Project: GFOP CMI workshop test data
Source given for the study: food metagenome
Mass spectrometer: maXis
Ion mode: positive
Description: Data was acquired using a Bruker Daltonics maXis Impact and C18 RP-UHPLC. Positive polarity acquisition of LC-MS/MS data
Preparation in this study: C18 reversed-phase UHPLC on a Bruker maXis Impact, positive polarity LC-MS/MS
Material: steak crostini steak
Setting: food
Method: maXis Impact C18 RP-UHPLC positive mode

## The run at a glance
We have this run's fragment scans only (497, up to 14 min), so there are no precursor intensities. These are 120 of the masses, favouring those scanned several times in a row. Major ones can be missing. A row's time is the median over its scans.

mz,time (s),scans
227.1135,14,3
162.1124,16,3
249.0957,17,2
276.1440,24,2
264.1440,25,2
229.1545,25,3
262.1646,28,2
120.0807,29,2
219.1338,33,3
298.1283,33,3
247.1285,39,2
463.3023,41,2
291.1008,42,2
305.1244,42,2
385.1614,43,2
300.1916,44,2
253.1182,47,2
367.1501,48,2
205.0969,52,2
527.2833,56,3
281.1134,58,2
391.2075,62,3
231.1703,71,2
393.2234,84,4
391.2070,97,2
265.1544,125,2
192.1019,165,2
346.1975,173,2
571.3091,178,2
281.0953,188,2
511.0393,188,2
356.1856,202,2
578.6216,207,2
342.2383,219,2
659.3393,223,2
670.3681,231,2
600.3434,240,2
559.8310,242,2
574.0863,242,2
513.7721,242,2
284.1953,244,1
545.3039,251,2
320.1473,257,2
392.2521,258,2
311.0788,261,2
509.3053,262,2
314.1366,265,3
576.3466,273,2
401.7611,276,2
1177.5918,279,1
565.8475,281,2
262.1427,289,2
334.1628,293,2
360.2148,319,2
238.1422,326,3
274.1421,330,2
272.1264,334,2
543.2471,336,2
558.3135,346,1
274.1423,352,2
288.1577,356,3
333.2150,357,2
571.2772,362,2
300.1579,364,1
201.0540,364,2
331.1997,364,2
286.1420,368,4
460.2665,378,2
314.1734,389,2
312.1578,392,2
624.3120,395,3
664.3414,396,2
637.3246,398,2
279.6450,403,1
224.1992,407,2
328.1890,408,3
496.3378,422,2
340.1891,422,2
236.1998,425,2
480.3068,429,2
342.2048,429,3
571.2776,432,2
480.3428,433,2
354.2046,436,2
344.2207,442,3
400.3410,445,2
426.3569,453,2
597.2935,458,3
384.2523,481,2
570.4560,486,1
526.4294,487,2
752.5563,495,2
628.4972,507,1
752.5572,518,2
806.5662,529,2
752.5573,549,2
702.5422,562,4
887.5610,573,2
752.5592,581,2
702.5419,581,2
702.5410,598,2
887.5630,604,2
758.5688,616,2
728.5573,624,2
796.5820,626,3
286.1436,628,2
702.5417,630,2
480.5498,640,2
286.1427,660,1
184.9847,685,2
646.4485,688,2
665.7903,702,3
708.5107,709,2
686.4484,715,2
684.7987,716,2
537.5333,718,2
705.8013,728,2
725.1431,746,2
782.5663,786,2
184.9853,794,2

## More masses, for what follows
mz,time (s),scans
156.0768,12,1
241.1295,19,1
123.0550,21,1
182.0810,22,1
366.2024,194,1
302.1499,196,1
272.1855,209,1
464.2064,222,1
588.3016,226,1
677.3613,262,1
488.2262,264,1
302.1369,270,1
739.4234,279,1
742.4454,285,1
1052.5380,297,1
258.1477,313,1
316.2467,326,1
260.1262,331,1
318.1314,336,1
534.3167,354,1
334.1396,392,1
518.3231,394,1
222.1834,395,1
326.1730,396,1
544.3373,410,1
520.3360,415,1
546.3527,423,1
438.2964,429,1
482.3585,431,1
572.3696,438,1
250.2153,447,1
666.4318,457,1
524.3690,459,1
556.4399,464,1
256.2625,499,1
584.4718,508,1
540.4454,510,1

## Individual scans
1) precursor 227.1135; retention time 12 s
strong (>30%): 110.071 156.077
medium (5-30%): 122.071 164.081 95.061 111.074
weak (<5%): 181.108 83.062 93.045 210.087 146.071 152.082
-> [M+H]+ of Carnosine (C9H14N4O3); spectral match. NCCC(O)=NC(Cc1cnc[nH]1)C(=O)O. (Organic acids and derivatives / Peptidomimetics).
Fragment ions:
m/z 210.087 C9H12N3O3+ loss of NH3
m/z 181.108 C8H13N4O+ loss of CH2O2
m/z 164.081 C8H10N3O+ loss of CH5NO2
m/z 156.077 C6H10N3O2+ loss of C3H5NO
m/z 152.082 C7H10N3O+ loss of C2H5NO2
m/z 146.071 C8H8N3+
m/z 122.071 C6H8N3+ loss of C3H7NO3
m/z 110.071 C5H8N3+ histidine immonium
m/z 95.061 C5H7N2+ loss of C4H8N2O3
m/z 93.045 C5H5N2+ loss of C4H10N2O3
m/z 83.062 C4H7N2+ (piece *Cc1cnc[nH]1)

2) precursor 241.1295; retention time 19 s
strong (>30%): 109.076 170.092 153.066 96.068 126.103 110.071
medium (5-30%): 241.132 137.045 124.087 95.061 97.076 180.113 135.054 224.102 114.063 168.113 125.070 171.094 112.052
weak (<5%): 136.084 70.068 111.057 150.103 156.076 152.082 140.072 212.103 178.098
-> Tentative: Anserine (C10H16N4O3, [M+H]+), Cn1cncc1CC(N=C(O)CCN)C(=O)O, or a close isomer. Class: Peptidomimetics.
Fragment ions:
m/z 224.102 C10H14N3O3+ loss of NH3
m/z 212.103 C9H14N3O3+ loss of CH3N
m/z 180.113 C9H14N3O+ loss of CH3NO2
m/z 170.092 C7H12N3O2+ loss of C3H5NO
m/z 168.113 C8H14N3O+ loss of C2H3NO2
m/z 153.066 C7H9N2O2+ loss of C3H8N2O
m/z 152.082 C7H10N3O+ loss of C3H7NO2
m/z 150.103 C8H12N3+ loss of C2H5NO3
m/z 135.054 C7H7N2O+ loss of C3H10N2O2
m/z 125.070 C6H9N2O+ loss of C4H8N2O2
m/z 124.087 C6H10N3+ loss of C4H7NO3
m/z 110.071 C5H8N3+ loss of C5H9NO3
m/z 109.076 C6H9N2+ loss of C4H8N2O3
m/z 97.076 C5H9N2+ loss of C5H8N2O3
m/z 95.061 C5H7N2+ loss of C5H10N2O3

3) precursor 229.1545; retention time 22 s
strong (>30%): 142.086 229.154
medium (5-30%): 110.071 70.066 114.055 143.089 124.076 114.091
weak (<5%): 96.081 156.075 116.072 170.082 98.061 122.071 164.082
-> Likely Tmap, CC(C(=O)N1CCCC1C(=O)[O-])[N+](C)(C)C (C11H21N2O3, [M]+).
Structure candidates for C11H20N2O3 [M]+, most likely first:
Tmap, CC(C(=O)N1CCCC1C(=O)[O-])[N+](C)(C)C: 0.77
other: 0.23
Fragment ions:
m/z 229.154 C11H21N2O3+ precursor
m/z 142.086 C7H12NO2+ loss of C4H9NO
m/z 124.076 C7H10NO+ loss of C4H11NO2
m/z 116.072 C5H10NO2+ loss of C6H11NO
m/z 114.091 C6H12NO+ loss of C5H9NO2
m/z 114.055 C5H8NO2+ loss of C6H13NO
m/z 96.081 C6H10N+ loss of C5H11NO3
m/z 70.066 C4H8N+ pyrrolinium (proline/pyrrolidine immonium)

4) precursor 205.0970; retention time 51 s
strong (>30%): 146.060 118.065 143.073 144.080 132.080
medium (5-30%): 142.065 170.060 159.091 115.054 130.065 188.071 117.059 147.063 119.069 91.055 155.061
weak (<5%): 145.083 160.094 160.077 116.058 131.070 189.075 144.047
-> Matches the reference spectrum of Tryptophan. Formula C11H12N2O2, ion [M+H]+, structure NC(Cc1c[nH]c2ccccc12)C(=O)O. Compound class: Organoheterocyclic compounds > Indoles and derivatives.
Fragment ions:
m/z 188.071 C11H10NO2+ loss of NH3
m/z 170.060 C11H8NO+ loss of H2O + NH3
m/z 159.091 C10H11N2+ tryptophan immonium
m/z 146.060 C9H8NO+ loss of C2H5NO
m/z 144.080 C10H10N+ loss of CH3NO2
m/z 142.065 C10H8N+ loss of CH5NO2
m/z 132.080 C9H10N+ (piece *Cc1c[nH]c2ccccc12)
m/z 130.065 C9H8N+ indolylmethyl (quinolinium)
m/z 118.065 C8H8N+ (piece *c1c[nH]c2ccccc12)
m/z 115.054 C9H7+ loss of C2H6N2O2
m/z 91.055 C7H7+ loss of C4H6N2O2

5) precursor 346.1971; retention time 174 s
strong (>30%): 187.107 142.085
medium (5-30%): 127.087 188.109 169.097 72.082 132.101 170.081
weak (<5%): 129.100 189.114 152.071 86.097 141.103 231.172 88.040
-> [M+H]+ of C15H27N3O6; a weak lead is Asp-Val-Leu, CC(C)CC(NC(=O)C(NC(=O)C(N)CC(=O)O)C(C)C)C(=O)O or something close to it. Class: Polypeptides.
Structure candidates for C15H27N3O6 [M+H]+, most likely first:
Asp-Val-Leu, CC(C)CC(NC(=O)C(NC(=O)C(N)CC(=O)O)C(C)C)C(=O)O: 0.10
Asp-Val-Ile, CCC(C)C(NC(=O)C(NC(=O)C(N)CC(=O)O)C(C)C)C(=O)O: 0.08
other: 0.82
Fragment ions:
m/z 187.107 C8H15N2O3+ loss of C7H13NO3
m/z 170.081 C8H12NO3+ loss of C7H16N2O3
m/z 169.097 C8H13N2O2+ loss of C7H15NO4
m/z 152.071 C8H10NO2+ loss of C7H18N2O4
m/z 142.085 C7H12NO2+
m/z 132.101 C6H14NO2+
m/z 127.087 C6H11N2O+
m/z 72.082 C4H10N+

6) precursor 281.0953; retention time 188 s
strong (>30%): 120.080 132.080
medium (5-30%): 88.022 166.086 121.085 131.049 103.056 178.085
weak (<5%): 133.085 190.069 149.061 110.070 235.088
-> [M+H]+ of C13H16N2O3S; probably 3-phenyl-2-(1,3-thiazolidine-4-carbonylamino)propanoic acid, O=C(O)C(Cc1ccccc1)NC(=O)C1CSCN1 or a near isomer. Class: Carboxylic acids and derivatives.
Fragment ions:
m/z 178.085 C10H12NO2+ loss of C3H5NOS
m/z 166.086 C9H12NO2+ loss of C4H5NOS
m/z 132.080 C9H10N+ loss of C4H7NO3S
m/z 131.049 C9H7O+ loss of C4H10N2O2S
m/z 120.080 C8H10N+ loss of C5H7NO3S
m/z 103.056 C5H11S+ loss of C8H6N2O3
m/z 88.022 C3H6NS+ loss of C10H11NO3

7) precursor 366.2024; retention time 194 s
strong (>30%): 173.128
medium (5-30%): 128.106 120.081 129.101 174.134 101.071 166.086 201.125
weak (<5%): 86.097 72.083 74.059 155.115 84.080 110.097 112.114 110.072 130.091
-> [M+H]+ of C18H27N3O5; a weak lead is Thr-Val-Phe, CC(C)C(NC(=O)C(N)C(C)O)C(=O)NC(Cc1ccccc1)C(=O)O or something close to it. Class: Polypeptides.
Fragment ions:
m/z 173.128 C8H17N2O2+ loss of C10H11NO3
m/z 166.086 C9H12NO2+
m/z 129.101 C6H13N2O+
m/z 128.106 C7H14NO+
m/z 120.081 C8H10N+
m/z 101.071 C4H9N2O+
m/z 86.097 C5H12N+

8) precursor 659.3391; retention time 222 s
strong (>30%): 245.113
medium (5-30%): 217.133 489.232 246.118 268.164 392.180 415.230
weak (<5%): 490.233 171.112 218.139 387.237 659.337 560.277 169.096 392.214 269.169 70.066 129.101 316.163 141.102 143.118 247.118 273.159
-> [M+H]+ of C32H46N6O9; probably CC(NC(=O)C(N)C(C)C)C(=O)N1CCCC1C(=O)NC(Cc1ccccc1)C(=O)N1CCCC1C(=O)NC(CCC(=O)O)C(=O)O or a near isomer.
Fragment ions:
m/z 659.337 C32H47N6O9+ precursor
m/z 268.164 C13H22N3O3+
m/z 217.133 C13H17N2O+
m/z 171.112 C8H15N2O2+

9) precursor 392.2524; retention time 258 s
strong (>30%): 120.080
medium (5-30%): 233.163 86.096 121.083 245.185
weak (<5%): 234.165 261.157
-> [M+H]+ of C21H33N3O4; a weak lead is Phe-Leu-Ile, CCC(C)C(NC(=O)C(CC(C)C)NC(=O)C(N)Cc1ccccc1)C(=O)O or something close to it.
Fragment ions:
m/z 245.185 C12H25N2O3+ loss of C9H9NO
m/z 233.163 C14H21N2O+ loss of C7H13NO3
m/z 120.080 C8H10N+
m/z 86.096 C5H12N+

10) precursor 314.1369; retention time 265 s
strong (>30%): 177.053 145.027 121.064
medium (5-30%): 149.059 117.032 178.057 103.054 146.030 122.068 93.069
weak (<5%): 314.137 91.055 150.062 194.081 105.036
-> [M+H]+, C18H19NO4, COc1cc(C=CC(=O)NCCc2ccc(O)cc2)ccc1O, feruloyltyramine [level 2]. Class: Benzenoids > Phenols.
Fragment ions:
m/z 314.137 C18H20NO4+ precursor
m/z 194.081 C10H12NO3+ (piece *NC(=O)C=Cc1ccc(O)c(OC)c1)
m/z 177.053 C10H9O3+ feruloyl acylium
m/z 149.059 C9H9O2+ (piece *C=Cc1ccc(O)c(OC)c1)
m/z 145.027 C9H5O2+ loss of C9H15NO2
m/z 121.064 C8H9O+ (piece *CCc1ccc(O)cc1)
m/z 117.032 C8H5O+ loss of C10H15NO3
m/z 103.054 C8H7+
m/z 93.069 C7H9+
m/z 91.055 C7H7+ benzyl/tropylium

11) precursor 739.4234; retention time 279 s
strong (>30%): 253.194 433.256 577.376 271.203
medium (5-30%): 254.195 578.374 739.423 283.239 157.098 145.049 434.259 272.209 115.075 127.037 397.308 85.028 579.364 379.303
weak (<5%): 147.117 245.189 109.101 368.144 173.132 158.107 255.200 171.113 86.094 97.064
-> [M+H-H2O]+ of C39H64O14; a weak lead is CC(CCC1(O)OC2CC3C4CC=C5CC(OC6OC(CO)C(O)C(O)C6O)CCC5(C)C4CCC3(C)C2C1C)COC1OC(CO)C(O)C(O)C1O or something close to it.
Structure candidates, most likely first:
CC(CCC1(O)OC2CC3C4CC=C5CC(OC6OC(CO)C(O)C(O)C6O)CCC5(C)C4CCC3(C)C2C1C)COC1OC(CO)C(O)C(O)C1O as [M+H-H2O]+: 0.13
Funkioside C, CC1CCC2(OC1)OC1CC3C4CC=C5CC(OC6OC(CO)C(OC7OC(CO)C(O)C(O)C7O)C(O)C6O)CCC5(C)C4CCC3(C)C1C2C as [M+H]+: 0.13
Melongoside F, CC1CCC2(OC1)OC1CC3C4CC=C5CC(OC6OC(CO)C(O)C(O)C6OC6OC(CO)C(O)C(O)C6O)CCC5(C)C4CCC3(C)C1C2C as [M+H]+: 0.07
CC1CCC2(OC1)OC1CC3C4CC=C5CC(OC6OC(CO)C(O)C(OC7OC(CO)C(O)C(O)C7O)C6O)CCC5(C)C4CCC3(C)C1C2C as [M+H]+: 0.04
other: 0.63
Fragment ions:
m/z 739.423 C39H63O13+ precursor
m/z 579.364 C36H51O6+
m/z 577.376 C33H53O8+ loss of C6H10O5
m/z 433.256 C25H37O6+
m/z 397.308 C27H41O2+
m/z 379.303 C20H43O6+
m/z 283.239 C21H31+
m/z 271.203 C19H27O+
m/z 253.194 C19H25+
m/z 245.189 C17H25O+
m/z 173.132 C13H17+
m/z 147.117 C11H15+
m/z 145.049 C6H9O4+
m/z 127.037 C6H7O3+
m/z 115.075 C6H11O2+
m/z 109.101 C8H13+
m/z 85.028 C4H5O2+

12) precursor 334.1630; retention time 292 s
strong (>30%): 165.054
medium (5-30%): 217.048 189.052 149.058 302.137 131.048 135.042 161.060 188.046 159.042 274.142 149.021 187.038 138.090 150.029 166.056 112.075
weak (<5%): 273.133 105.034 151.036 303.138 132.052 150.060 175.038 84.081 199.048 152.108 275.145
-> [M+H]+ of C18H23NO5; best candidate, uncertain: COC(c1ccc2c(c1)OCO2)C(O)C=CC(=O)N1CCCCC1. Class: Benzodioxoles.
Structure candidates for C18H23NO5 [M+H]+, most likely first:
COC(c1ccc2c(c1)OCO2)C(O)C=CC(=O)N1CCCCC1: 0.56
other: 0.44
Fragment ions:
m/z 302.137 C17H20NO4+ loss of CH4O
m/z 274.142 C16H20NO3+ loss of C2H4O2
m/z 217.048 C12H9O4+ loss of C6H15NO
m/z 187.038 C11H7O3+ loss of C7H17NO2
m/z 165.054 C9H9O3+ loss of C9H15NO2
m/z 161.060 C10H9O2+ loss of C8H15NO3
m/z 159.042 C10H7O2+ loss of C8H17NO3
m/z 149.058 C9H9O2+ loss of C9H15NO3
m/z 149.021 C8H5O3+ loss of C10H19NO2
m/z 138.090 C8H12NO+ loss of C10H12O4
m/z 131.048 C9H7O+
m/z 112.075 C6H10NO+
m/z 105.034 C7H5O+

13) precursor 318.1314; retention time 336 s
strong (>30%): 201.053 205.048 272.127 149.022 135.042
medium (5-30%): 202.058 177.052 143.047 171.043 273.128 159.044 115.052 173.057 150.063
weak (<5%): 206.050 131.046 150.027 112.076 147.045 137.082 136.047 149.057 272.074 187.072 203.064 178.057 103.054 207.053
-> [M+H]+ of C17H19NO5; best candidate, uncertain: Piperodione, O=C(CCC(=O)c1ccc2c(c1)OCO2)C(=O)N1CCCCC1.
Structure candidates for C17H19NO5 [M+H]+, most likely first:
Piperodione, O=C(CCC(=O)c1ccc2c(c1)OCO2)C(=O)N1CCCCC1: 0.56
CC(C)C(NC(=O)C=CC=Cc1ccc2c(c1)OCO2)C(=O)O: 0.03
other: 0.41
Fragment ions:
m/z 272.127 C16H18NO3+ loss of CH2O2
m/z 205.048 C11H9O4+ loss of C6H11NO
m/z 201.053 C12H9O3+ loss of C5H11NO2
m/z 177.052 C10H9O3+ loss of C7H11NO2
m/z 173.057 C11H9O2+ loss of C6H11NO3
m/z 171.043 C11H7O2+ loss of C6H13NO3
m/z 159.044 C10H7O2+ loss of C7H13NO3
m/z 149.022 C8H5O3+ loss of C9H15NO2
m/z 147.045 C9H7O2+ loss of C8H13NO3
m/z 143.047 C10H7O+ loss of C7H13NO4
m/z 135.042 C8H7O2+ loss of C9H13NO3
m/z 115.052 C9H7+
m/z 112.076 C6H10NO+

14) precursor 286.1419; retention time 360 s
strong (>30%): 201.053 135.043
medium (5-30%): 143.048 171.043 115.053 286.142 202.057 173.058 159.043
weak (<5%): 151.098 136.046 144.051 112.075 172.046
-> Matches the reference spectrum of Piperine. Formula C17H19NO3, ion [M+H]+, structure O=C(C=CC=Cc1ccc2c(c1)OCO2)N1CCCCC1.
Fragment ions:
m/z 286.142 C17H20NO3+ precursor
m/z 201.053 C12H9O3+ (piece *C(=O)C=CC=Cc1ccc2c(c1)OCO2)
m/z 173.058 C11H9O2+ (piece *C=CC=Cc1ccc2c(c1)OCO2)
m/z 171.043 C11H7O2+ loss of C6H13NO
m/z 159.043 C10H7O2+ loss of C7H13NO
m/z 143.048 C10H7O+ loss of C7H13NO2
m/z 135.043 C8H7O2+ loss of C9H13NO
m/z 115.053 C9H7+ loss of C8H13NO3
m/z 112.075 C6H10NO+ (piece *C(=O)N1CCCCC1)

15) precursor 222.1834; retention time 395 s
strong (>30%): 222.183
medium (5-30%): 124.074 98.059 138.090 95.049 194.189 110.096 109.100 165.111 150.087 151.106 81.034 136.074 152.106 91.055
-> Likely the lipid FA 10:2 amide of pyrrolidine (C14H23NO, [M+H]+).
Fragment ions:
m/z 222.183 C14H24NO+ precursor
m/z 194.189 C13H24N+ loss of CO
m/z 152.106 C9H14NO+ loss of C5H10
m/z 138.090 C8H12NO+ loss of C6H12
m/z 136.074 C8H10NO+ loss of C6H14
m/z 124.074 C7H10NO+ loss of C7H14
m/z 110.096 C7H12N+ loss of C7H12O
m/z 109.100 C8H13+ loss of C6H11NO
m/z 98.059 C5H8NO+ loss of C9H16
m/z 95.049 C6H7O+ loss of C8H17N
m/z 91.055 C7H7+ loss of C7H17NO
m/z 81.034 C5H5O+ loss of C9H19N

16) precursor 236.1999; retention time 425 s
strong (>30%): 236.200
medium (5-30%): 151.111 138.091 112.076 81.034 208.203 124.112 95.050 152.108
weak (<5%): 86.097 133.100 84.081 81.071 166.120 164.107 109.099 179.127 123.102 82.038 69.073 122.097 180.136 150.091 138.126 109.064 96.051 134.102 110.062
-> Likely the lipid FA 10:2 amide of piperidine (C15H25NO, [M+H]+).
Fragment ions:
m/z 236.200 C15H26NO+ precursor
m/z 208.203 C14H26N+ loss of CO
m/z 164.107 C10H14NO+ loss of C5H12
m/z 152.108 C9H14NO+ loss of C6H12
m/z 151.111 C10H15O+ loss of C5H11N
m/z 150.091 C9H12NO+ loss of C6H14
m/z 138.126 C9H16N+ loss of C6H10O
m/z 138.091 C8H12NO+ loss of C7H14
m/z 133.100 C10H13+ loss of C5H13NO
m/z 124.112 C8H14N+ loss of C7H12O
m/z 122.097 C8H12N+ loss of C7H14O
m/z 112.076 C6H10NO+ loss of C9H16
m/z 109.099 C8H13+ loss of C7H13NO
m/z 109.064 C7H9O+ loss of C8H17N
m/z 95.050 C6H7O+ loss of C9H19N
m/z 86.097 C5H12N+ loss of C10H14O
m/z 84.081 C5H10N+ loss of C10H16O
m/z 81.071 C6H9+ loss of C9H17NO
m/z 81.034 C5H5O+ loss of C10H21N

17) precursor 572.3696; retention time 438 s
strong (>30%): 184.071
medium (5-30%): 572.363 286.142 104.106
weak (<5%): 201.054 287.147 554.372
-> lysophosphatidylcholine; LPC 22:4; C30H54NO7P; [M+H]+.
Fragment ions:
m/z 572.363 C30H55NO7P+ precursor
m/z 184.071 C5H15NO4P+
m/z 104.106 C5H14NO+

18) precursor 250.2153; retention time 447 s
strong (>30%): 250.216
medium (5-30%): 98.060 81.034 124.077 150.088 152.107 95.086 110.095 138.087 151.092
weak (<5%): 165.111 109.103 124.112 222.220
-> A weak lead: FA 12:2 amide of pyrrolidine, C16H27NO, [M+H]+.
Fragment ions:
m/z 250.216 C16H28NO+ precursor
m/z 222.220 C15H28N+ loss of CO
m/z 152.107 C9H14NO+ loss of C7H14
m/z 124.112 C8H14N+ loss of C8H14O
m/z 124.077 C7H10NO+ loss of C9H18
m/z 110.095 C7H12N+ loss of C9H16O
m/z 109.103 C8H13+ loss of C8H15NO
m/z 98.060 C5H8NO+ loss of C11H20
m/z 95.086 C7H11+ loss of C9H17NO
m/z 81.034 C5H5O+ loss of C11H23N

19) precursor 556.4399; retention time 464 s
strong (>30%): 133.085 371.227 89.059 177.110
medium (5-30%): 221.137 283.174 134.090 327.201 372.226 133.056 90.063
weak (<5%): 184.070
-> [M+NH4]+ of C28H58O9; probably Octaethylene glycol monododecyl ether, CCCCCCCCCCCCOCCOCCOCCOCCOCCOCCOCCOCCO or a near isomer. Class: Organooxygen compounds.
Fragment ions:
m/z 371.227 C16H35O9+ loss of C12H27N
m/z 327.201 C14H31O8+
m/z 283.174 C12H27O7+
m/z 221.137 C10H21O5+
m/z 177.110 C8H17O4+
m/z 133.085 C6H13O3+
m/z 89.059 C4H9O2+

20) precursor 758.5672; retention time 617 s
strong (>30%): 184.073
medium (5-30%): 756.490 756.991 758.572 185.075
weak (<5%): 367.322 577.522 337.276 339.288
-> Fragments are those of a phosphatidylcholine. Mass fits PC 34:2, C42H80NO8P, as [M+H]+.
Fragment ions:
m/z 758.572 C42H81NO8P+ precursor
m/z 184.073 C5H15NO4P+

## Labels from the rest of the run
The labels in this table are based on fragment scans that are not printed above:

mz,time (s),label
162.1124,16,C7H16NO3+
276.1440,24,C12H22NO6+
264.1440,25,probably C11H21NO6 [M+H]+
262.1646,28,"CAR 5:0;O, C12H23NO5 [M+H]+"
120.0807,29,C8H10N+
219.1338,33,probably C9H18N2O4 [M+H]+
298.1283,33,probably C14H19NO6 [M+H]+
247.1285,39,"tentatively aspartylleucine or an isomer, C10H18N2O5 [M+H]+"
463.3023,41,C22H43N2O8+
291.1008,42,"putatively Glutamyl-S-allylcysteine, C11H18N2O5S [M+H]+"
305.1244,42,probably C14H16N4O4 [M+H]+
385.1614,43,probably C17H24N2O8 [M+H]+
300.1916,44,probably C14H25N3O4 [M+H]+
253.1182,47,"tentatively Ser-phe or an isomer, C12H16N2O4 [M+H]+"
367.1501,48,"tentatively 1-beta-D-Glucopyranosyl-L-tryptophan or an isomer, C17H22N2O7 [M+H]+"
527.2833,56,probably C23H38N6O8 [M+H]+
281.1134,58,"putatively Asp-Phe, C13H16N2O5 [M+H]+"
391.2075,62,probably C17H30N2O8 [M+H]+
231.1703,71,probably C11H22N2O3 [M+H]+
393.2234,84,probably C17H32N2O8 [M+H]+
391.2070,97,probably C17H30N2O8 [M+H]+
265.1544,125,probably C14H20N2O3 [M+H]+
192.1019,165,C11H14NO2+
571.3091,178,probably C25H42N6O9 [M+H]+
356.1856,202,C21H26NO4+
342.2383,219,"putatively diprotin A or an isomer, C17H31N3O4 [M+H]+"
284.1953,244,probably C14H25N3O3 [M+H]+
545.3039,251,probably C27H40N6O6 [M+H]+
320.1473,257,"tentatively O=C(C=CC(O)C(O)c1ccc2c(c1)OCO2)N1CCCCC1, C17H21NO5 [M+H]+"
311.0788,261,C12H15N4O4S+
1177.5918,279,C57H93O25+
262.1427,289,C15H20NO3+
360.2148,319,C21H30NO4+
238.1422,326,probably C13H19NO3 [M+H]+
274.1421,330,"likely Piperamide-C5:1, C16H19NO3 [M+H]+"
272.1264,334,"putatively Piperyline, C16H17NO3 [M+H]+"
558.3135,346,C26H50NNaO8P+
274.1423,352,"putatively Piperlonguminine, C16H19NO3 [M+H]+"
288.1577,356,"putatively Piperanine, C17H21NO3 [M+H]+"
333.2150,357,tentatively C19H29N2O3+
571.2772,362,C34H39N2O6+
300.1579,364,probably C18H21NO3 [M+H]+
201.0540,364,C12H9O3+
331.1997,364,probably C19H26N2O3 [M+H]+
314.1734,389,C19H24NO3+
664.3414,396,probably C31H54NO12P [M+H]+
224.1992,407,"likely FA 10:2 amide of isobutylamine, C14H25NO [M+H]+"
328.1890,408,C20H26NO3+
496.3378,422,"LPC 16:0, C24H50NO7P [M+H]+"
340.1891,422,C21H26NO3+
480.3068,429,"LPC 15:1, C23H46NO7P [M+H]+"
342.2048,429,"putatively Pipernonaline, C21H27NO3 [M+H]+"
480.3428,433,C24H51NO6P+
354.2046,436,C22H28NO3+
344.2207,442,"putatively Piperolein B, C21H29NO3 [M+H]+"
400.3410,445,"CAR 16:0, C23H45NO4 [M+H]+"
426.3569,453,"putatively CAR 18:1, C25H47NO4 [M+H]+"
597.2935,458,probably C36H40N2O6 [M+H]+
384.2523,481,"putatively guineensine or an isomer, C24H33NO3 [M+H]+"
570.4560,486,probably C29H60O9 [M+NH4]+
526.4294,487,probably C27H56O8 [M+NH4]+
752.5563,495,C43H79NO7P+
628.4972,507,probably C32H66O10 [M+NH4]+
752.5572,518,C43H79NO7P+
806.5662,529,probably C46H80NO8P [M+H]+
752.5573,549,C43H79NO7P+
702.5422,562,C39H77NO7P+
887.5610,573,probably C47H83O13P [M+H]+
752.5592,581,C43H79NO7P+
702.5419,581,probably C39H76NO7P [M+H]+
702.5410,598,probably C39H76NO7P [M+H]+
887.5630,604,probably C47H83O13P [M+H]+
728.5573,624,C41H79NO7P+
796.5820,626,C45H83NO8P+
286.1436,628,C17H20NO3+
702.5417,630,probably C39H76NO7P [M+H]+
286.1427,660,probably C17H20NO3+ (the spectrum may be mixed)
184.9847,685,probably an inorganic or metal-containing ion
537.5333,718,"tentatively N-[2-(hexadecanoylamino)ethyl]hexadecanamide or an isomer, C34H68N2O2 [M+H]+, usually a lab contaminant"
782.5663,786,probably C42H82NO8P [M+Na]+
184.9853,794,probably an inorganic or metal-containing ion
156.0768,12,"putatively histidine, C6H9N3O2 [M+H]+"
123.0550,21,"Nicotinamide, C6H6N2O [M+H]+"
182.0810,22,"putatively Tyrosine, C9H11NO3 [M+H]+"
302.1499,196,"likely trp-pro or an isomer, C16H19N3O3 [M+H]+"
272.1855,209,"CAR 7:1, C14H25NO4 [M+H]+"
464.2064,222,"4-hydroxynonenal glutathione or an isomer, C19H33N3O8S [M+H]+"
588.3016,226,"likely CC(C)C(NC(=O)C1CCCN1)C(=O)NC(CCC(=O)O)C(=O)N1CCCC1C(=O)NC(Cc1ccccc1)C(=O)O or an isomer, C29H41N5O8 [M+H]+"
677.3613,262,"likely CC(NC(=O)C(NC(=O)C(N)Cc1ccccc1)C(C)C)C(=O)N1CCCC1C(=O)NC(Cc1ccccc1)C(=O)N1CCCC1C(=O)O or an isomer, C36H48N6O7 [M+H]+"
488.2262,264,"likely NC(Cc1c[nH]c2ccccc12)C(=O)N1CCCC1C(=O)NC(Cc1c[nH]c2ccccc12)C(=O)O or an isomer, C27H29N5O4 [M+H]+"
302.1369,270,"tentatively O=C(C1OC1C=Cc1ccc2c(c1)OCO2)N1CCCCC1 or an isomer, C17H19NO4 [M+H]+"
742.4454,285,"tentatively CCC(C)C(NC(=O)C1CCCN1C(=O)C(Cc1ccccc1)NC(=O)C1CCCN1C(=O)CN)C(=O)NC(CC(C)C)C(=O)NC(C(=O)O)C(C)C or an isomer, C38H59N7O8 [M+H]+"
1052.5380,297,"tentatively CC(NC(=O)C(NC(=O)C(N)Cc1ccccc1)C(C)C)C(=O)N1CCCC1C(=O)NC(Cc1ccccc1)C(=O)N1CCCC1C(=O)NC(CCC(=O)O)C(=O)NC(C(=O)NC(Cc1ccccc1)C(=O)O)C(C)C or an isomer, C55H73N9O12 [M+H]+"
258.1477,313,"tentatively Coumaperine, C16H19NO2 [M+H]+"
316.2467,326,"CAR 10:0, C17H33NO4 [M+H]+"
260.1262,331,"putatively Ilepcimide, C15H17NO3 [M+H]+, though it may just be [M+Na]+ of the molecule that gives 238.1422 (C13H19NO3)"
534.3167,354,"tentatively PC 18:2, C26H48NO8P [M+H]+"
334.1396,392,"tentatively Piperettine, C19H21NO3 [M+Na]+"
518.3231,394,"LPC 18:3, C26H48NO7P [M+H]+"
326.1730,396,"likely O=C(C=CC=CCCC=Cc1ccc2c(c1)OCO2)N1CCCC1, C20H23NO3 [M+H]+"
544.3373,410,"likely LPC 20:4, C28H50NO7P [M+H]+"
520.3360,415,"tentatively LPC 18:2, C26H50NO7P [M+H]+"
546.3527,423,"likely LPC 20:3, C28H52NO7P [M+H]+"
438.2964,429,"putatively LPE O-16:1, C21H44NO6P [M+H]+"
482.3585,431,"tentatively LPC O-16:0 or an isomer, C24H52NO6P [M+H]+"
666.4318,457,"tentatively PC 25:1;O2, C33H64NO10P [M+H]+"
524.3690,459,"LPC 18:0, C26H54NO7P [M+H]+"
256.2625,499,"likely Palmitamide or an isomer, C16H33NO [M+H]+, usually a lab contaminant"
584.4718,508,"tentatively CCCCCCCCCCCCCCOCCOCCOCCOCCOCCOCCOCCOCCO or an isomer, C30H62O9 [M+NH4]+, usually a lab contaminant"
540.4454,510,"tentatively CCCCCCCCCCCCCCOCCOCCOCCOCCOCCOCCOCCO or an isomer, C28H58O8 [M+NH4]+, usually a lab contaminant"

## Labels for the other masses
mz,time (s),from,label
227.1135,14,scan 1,"putatively Carnosine, C9H14N4O3 [M+H]+"
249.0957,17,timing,probably [M+Na]+ of the molecule that gives 227.1135 (putatively Carnosine)
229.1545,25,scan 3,"likely Tmap, C11H21N2O3 [M]+"
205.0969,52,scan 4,"putatively Tryptophan, C11H12N2O2 [M+H]+"
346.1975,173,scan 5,"tentatively Asp-Val-Leu or an isomer, C15H27N3O6 [M+H]+"
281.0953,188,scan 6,"likely 3-phenyl-2-(1,3-thiazolidine-4-carbonylamino)propanoic acid or an isomer, C13H16N2O3S [M+H]+"
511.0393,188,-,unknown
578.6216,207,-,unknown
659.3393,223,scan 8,"likely CC(NC(=O)C(N)C(C)C)C(=O)N1CCCC1C(=O)NC(Cc1ccccc1)C(=O)N1CCCC1C(=O)NC(CCC(=O)O)C(=O)O or an isomer, C32H46N6O9 [M+H]+"
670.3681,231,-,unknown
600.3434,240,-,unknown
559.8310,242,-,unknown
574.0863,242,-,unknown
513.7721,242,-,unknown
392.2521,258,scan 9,"tentatively Phe-Leu-Ile or an isomer, C21H33N3O4 [M+H]+"
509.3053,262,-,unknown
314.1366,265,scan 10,"putatively feruloyltyramine, C18H19NO4 [M+H]+"
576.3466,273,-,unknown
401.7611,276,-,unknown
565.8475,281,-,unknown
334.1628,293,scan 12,"tentatively COC(c1ccc2c(c1)OCO2)C(O)C=CC(=O)N1CCCCC1, C18H23NO5 [M+H]+"
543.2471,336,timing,probably [2M+H]+ of the molecule that gives 272.1264 (putatively Piperyline)
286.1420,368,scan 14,"putatively Piperine, C17H19NO3 [M+H]+"
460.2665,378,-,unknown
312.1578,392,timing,probably [M+H]+ of the molecule that gives 334.1396 (tentatively Piperettine)
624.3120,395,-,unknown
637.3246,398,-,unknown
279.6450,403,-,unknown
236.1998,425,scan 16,"likely FA 10:2 amide of piperidine, C15H25NO [M+H]+"
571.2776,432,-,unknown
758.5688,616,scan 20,"PC 34:2, C42H80NO8P [M+H]+"
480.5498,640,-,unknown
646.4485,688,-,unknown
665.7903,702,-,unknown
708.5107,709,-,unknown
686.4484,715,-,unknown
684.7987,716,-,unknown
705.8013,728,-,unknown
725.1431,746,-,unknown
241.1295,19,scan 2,"tentatively Anserine or an isomer, C10H16N4O3 [M+H]+"
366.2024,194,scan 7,"tentatively Thr-Val-Phe or an isomer, C18H27N3O5 [M+H]+"
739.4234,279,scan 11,"tentatively CC(CCC1(O)OC2CC3C4CC=C5CC(OC6OC(CO)C(O)C(O)C6O)CCC5(C)C4CCC3(C)C2C1C)COC1OC(CO)C(O)C(O)C1O or an isomer, C39H64O14 [M+H-H2O]+"
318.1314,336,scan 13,"tentatively Piperodione, C17H19NO5 [M+H]+"
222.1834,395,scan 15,"likely FA 10:2 amide of pyrrolidine, C14H23NO [M+H]+"
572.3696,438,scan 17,"LPC 22:4, C30H54NO7P [M+H]+"
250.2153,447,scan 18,"tentatively FA 12:2 amide of pyrrolidine, C16H27NO [M+H]+"
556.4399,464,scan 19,"likely Octaethylene glycol monododecyl ether or an isomer, C28H58O9 [M+NH4]+, usually a lab contaminant"

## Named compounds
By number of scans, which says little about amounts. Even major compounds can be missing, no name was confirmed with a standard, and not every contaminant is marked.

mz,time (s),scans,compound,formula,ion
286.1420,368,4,putatively Piperine,C17H19NO3,[M+H]+
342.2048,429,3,putatively Pipernonaline,C21H27NO3,[M+H]+
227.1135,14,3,putatively Carnosine,C9H14N4O3,[M+H]+
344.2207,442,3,putatively Piperolein B,C21H29NO3,[M+H]+
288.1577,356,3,putatively Piperanine,C17H21NO3,[M+H]+
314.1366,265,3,putatively feruloyltyramine,C18H19NO4,[M+H]+
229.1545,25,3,likely Tmap,C11H21N2O3,[M]+
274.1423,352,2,putatively Piperlonguminine,C16H19NO3,[M+H]+
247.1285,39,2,tentatively aspartylleucine or an isomer,C10H18N2O5,[M+H]+
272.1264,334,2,putatively Piperyline,C16H17NO3,[M+H]+
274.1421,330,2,likely Piperamide-C5:1,C16H19NO3,[M+H]+
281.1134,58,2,putatively Asp-Phe,C13H16N2O5,[M+H]+
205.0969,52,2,putatively Tryptophan,C11H12N2O2,[M+H]+
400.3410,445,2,CAR 16:0,C23H45NO4,[M+H]+
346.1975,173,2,tentatively Asp-Val-Leu or an isomer,C15H27N3O6,[M+H]+
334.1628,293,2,tentatively COC(c1ccc2c(c1)OCO2)C(O)C=CC(=O)N1CCCCC1,C18H23NO5,[M+H]+
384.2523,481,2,putatively guineensine or an isomer,C24H33NO3,[M+H]+
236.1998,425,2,likely FA 10:2 amide of piperidine,C15H25NO,[M+H]+
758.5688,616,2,PC 34:2,C42H80NO8P,[M+H]+
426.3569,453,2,putatively CAR 18:1,C25H47NO4,[M+H]+
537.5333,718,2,"tentatively N-[2-(hexadecanoylamino)ethyl]hexadecanamide or an isomer, usually a lab contaminant",C34H68N2O2,[M+H]+
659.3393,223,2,likely CC(NC(=O)C(N)C(C)C)C(=O)N1CCCC1C(=O)NC(Cc1ccccc1)C(=O)N1CCCC1C(=O)NC(CCC(=O)O)C(=O)O or an isomer,C32H46N6O9,[M+H]+
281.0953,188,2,"likely 3-phenyl-2-(1,3-thiazolidine-4-carbonylamino)propanoic acid or an isomer",C13H16N2O3S,[M+H]+
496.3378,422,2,LPC 16:0,C24H50NO7P,[M+H]+
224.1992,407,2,likely FA 10:2 amide of isobutylamine,C14H25NO,[M+H]+
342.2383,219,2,putatively diprotin A or an isomer,C17H31N3O4,[M+H]+
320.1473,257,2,tentatively O=C(C=CC(O)C(O)c1ccc2c(c1)OCO2)N1CCCCC1,C17H21NO5,[M+H]+
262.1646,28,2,CAR 5:0;O,C12H23NO5,[M+H]+
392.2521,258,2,tentatively Phe-Leu-Ile or an isomer,C21H33N3O4,[M+H]+
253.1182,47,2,tentatively Ser-phe or an isomer,C12H16N2O4,[M+H]+
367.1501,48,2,tentatively 1-beta-D-Glucopyranosyl-L-tryptophan or an isomer,C17H22N2O7,[M+H]+
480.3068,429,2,LPC 15:1,C23H46NO7P,[M+H]+
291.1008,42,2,putatively Glutamyl-S-allylcysteine,C11H18N2O5S,[M+H]+
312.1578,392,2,tentatively Piperettine,C19H21NO3,probably [M+H]+
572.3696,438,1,LPC 22:4,C30H54NO7P,[M+H]+
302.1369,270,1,tentatively O=C(C1OC1C=Cc1ccc2c(c1)OCO2)N1CCCCC1 or an isomer,C17H19NO4,[M+H]+
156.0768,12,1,putatively histidine,C6H9N3O2,[M+H]+
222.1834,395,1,likely FA 10:2 amide of pyrrolidine,C14H23NO,[M+H]+
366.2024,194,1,tentatively Thr-Val-Phe or an isomer,C18H27N3O5,[M+H]+
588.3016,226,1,likely CC(C)C(NC(=O)C1CCCN1)C(=O)NC(CCC(=O)O)C(=O)N1CCCC1C(=O)NC(Cc1ccccc1)C(=O)O or an isomer,C29H41N5O8,[M+H]+
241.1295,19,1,tentatively Anserine or an isomer,C10H16N4O3,[M+H]+
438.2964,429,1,putatively LPE O-16:1,C21H44NO6P,[M+H]+
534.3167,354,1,tentatively PC 18:2,C26H48NO8P,[M+H]+
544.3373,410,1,likely LPC 20:4,C28H50NO7P,[M+H]+
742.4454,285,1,tentatively CCC(C)C(NC(=O)C1CCCN1C(=O)C(Cc1ccccc1)NC(=O)C1CCCN1C(=O)CN)C(=O)NC(CC(C)C)C(=O)NC(C(=O)O)C(C)C or an isomer,C38H59N7O8,[M+H]+
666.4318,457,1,tentatively PC 25:1;O2,C33H64NO10P,[M+H]+
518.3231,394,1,LPC 18:3,C26H48NO7P,[M+H]+
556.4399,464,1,"likely Octaethylene glycol monododecyl ether or an isomer, usually a lab contaminant",C28H58O9,[M+NH4]+
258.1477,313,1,tentatively Coumaperine,C16H19NO2,[M+H]+
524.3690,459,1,LPC 18:0,C26H54NO7P,[M+H]+
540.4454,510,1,"tentatively CCCCCCCCCCCCCCOCCOCCOCCOCCOCCOCCOCCO or an isomer, usually a lab contaminant",C28H58O8,[M+NH4]+
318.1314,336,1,tentatively Piperodione,C17H19NO5,[M+H]+
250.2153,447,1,tentatively FA 12:2 amide of pyrrolidine,C16H27NO,[M+H]+
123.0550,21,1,Nicotinamide,C6H6N2O,[M+H]+
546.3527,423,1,likely LPC 20:3,C28H52NO7P,[M+H]+
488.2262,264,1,likely NC(Cc1c[nH]c2ccccc12)C(=O)N1CCCC1C(=O)NC(Cc1c[nH]c2ccccc12)C(=O)O or an isomer,C27H29N5O4,[M+H]+
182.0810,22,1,putatively Tyrosine,C9H11NO3,[M+H]+
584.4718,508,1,"tentatively CCCCCCCCCCCCCCOCCOCCOCCOCCOCCOCCOCCOCCO or an isomer, usually a lab contaminant",C30H62O9,[M+NH4]+
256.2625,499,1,"likely Palmitamide or an isomer, usually a lab contaminant",C16H33NO,[M+H]+
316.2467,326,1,CAR 10:0,C17H33NO4,[M+H]+
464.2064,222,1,4-hydroxynonenal glutathione or an isomer,C19H33N3O8S,[M+H]+
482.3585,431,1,tentatively LPC O-16:0 or an isomer,C24H52NO6P,[M+H]+
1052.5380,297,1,tentatively CC(NC(=O)C(NC(=O)C(N)Cc1ccccc1)C(C)C)C(=O)N1CCCC1C(=O)NC(Cc1ccccc1)C(=O)N1CCCC1C(=O)NC(CCC(=O)O)C(=O)NC(C(=O)NC(Cc1ccccc1)C(=O)O)C(C)C or an isomer,C55H73N9O12,[M+H]+
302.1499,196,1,likely trp-pro or an isomer,C16H19N3O3,[M+H]+
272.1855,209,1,CAR 7:1,C14H25NO4,[M+H]+
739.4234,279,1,tentatively CC(CCC1(O)OC2CC3C4CC=C5CC(OC6OC(CO)C(O)C(O)C6O)CCC5(C)C4CCC3(C)C2C1C)COC1OC(CO)C(O)C(O)C1O or an isomer,C39H64O14,[M+H-H2O]+
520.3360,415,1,tentatively LPC 18:2,C26H50NO7P,[M+H]+
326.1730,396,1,likely O=C(C=CC=CCCC=Cc1ccc2c(c1)OCO2)N1CCCC1,C20H23NO3,[M+H]+
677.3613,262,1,likely CC(NC(=O)C(NC(=O)C(N)Cc1ccccc1)C(C)C)C(=O)N1CCCC1C(=O)NC(Cc1ccccc1)C(=O)N1CCCC1C(=O)O or an isomer,C36H48N6O7,[M+H]+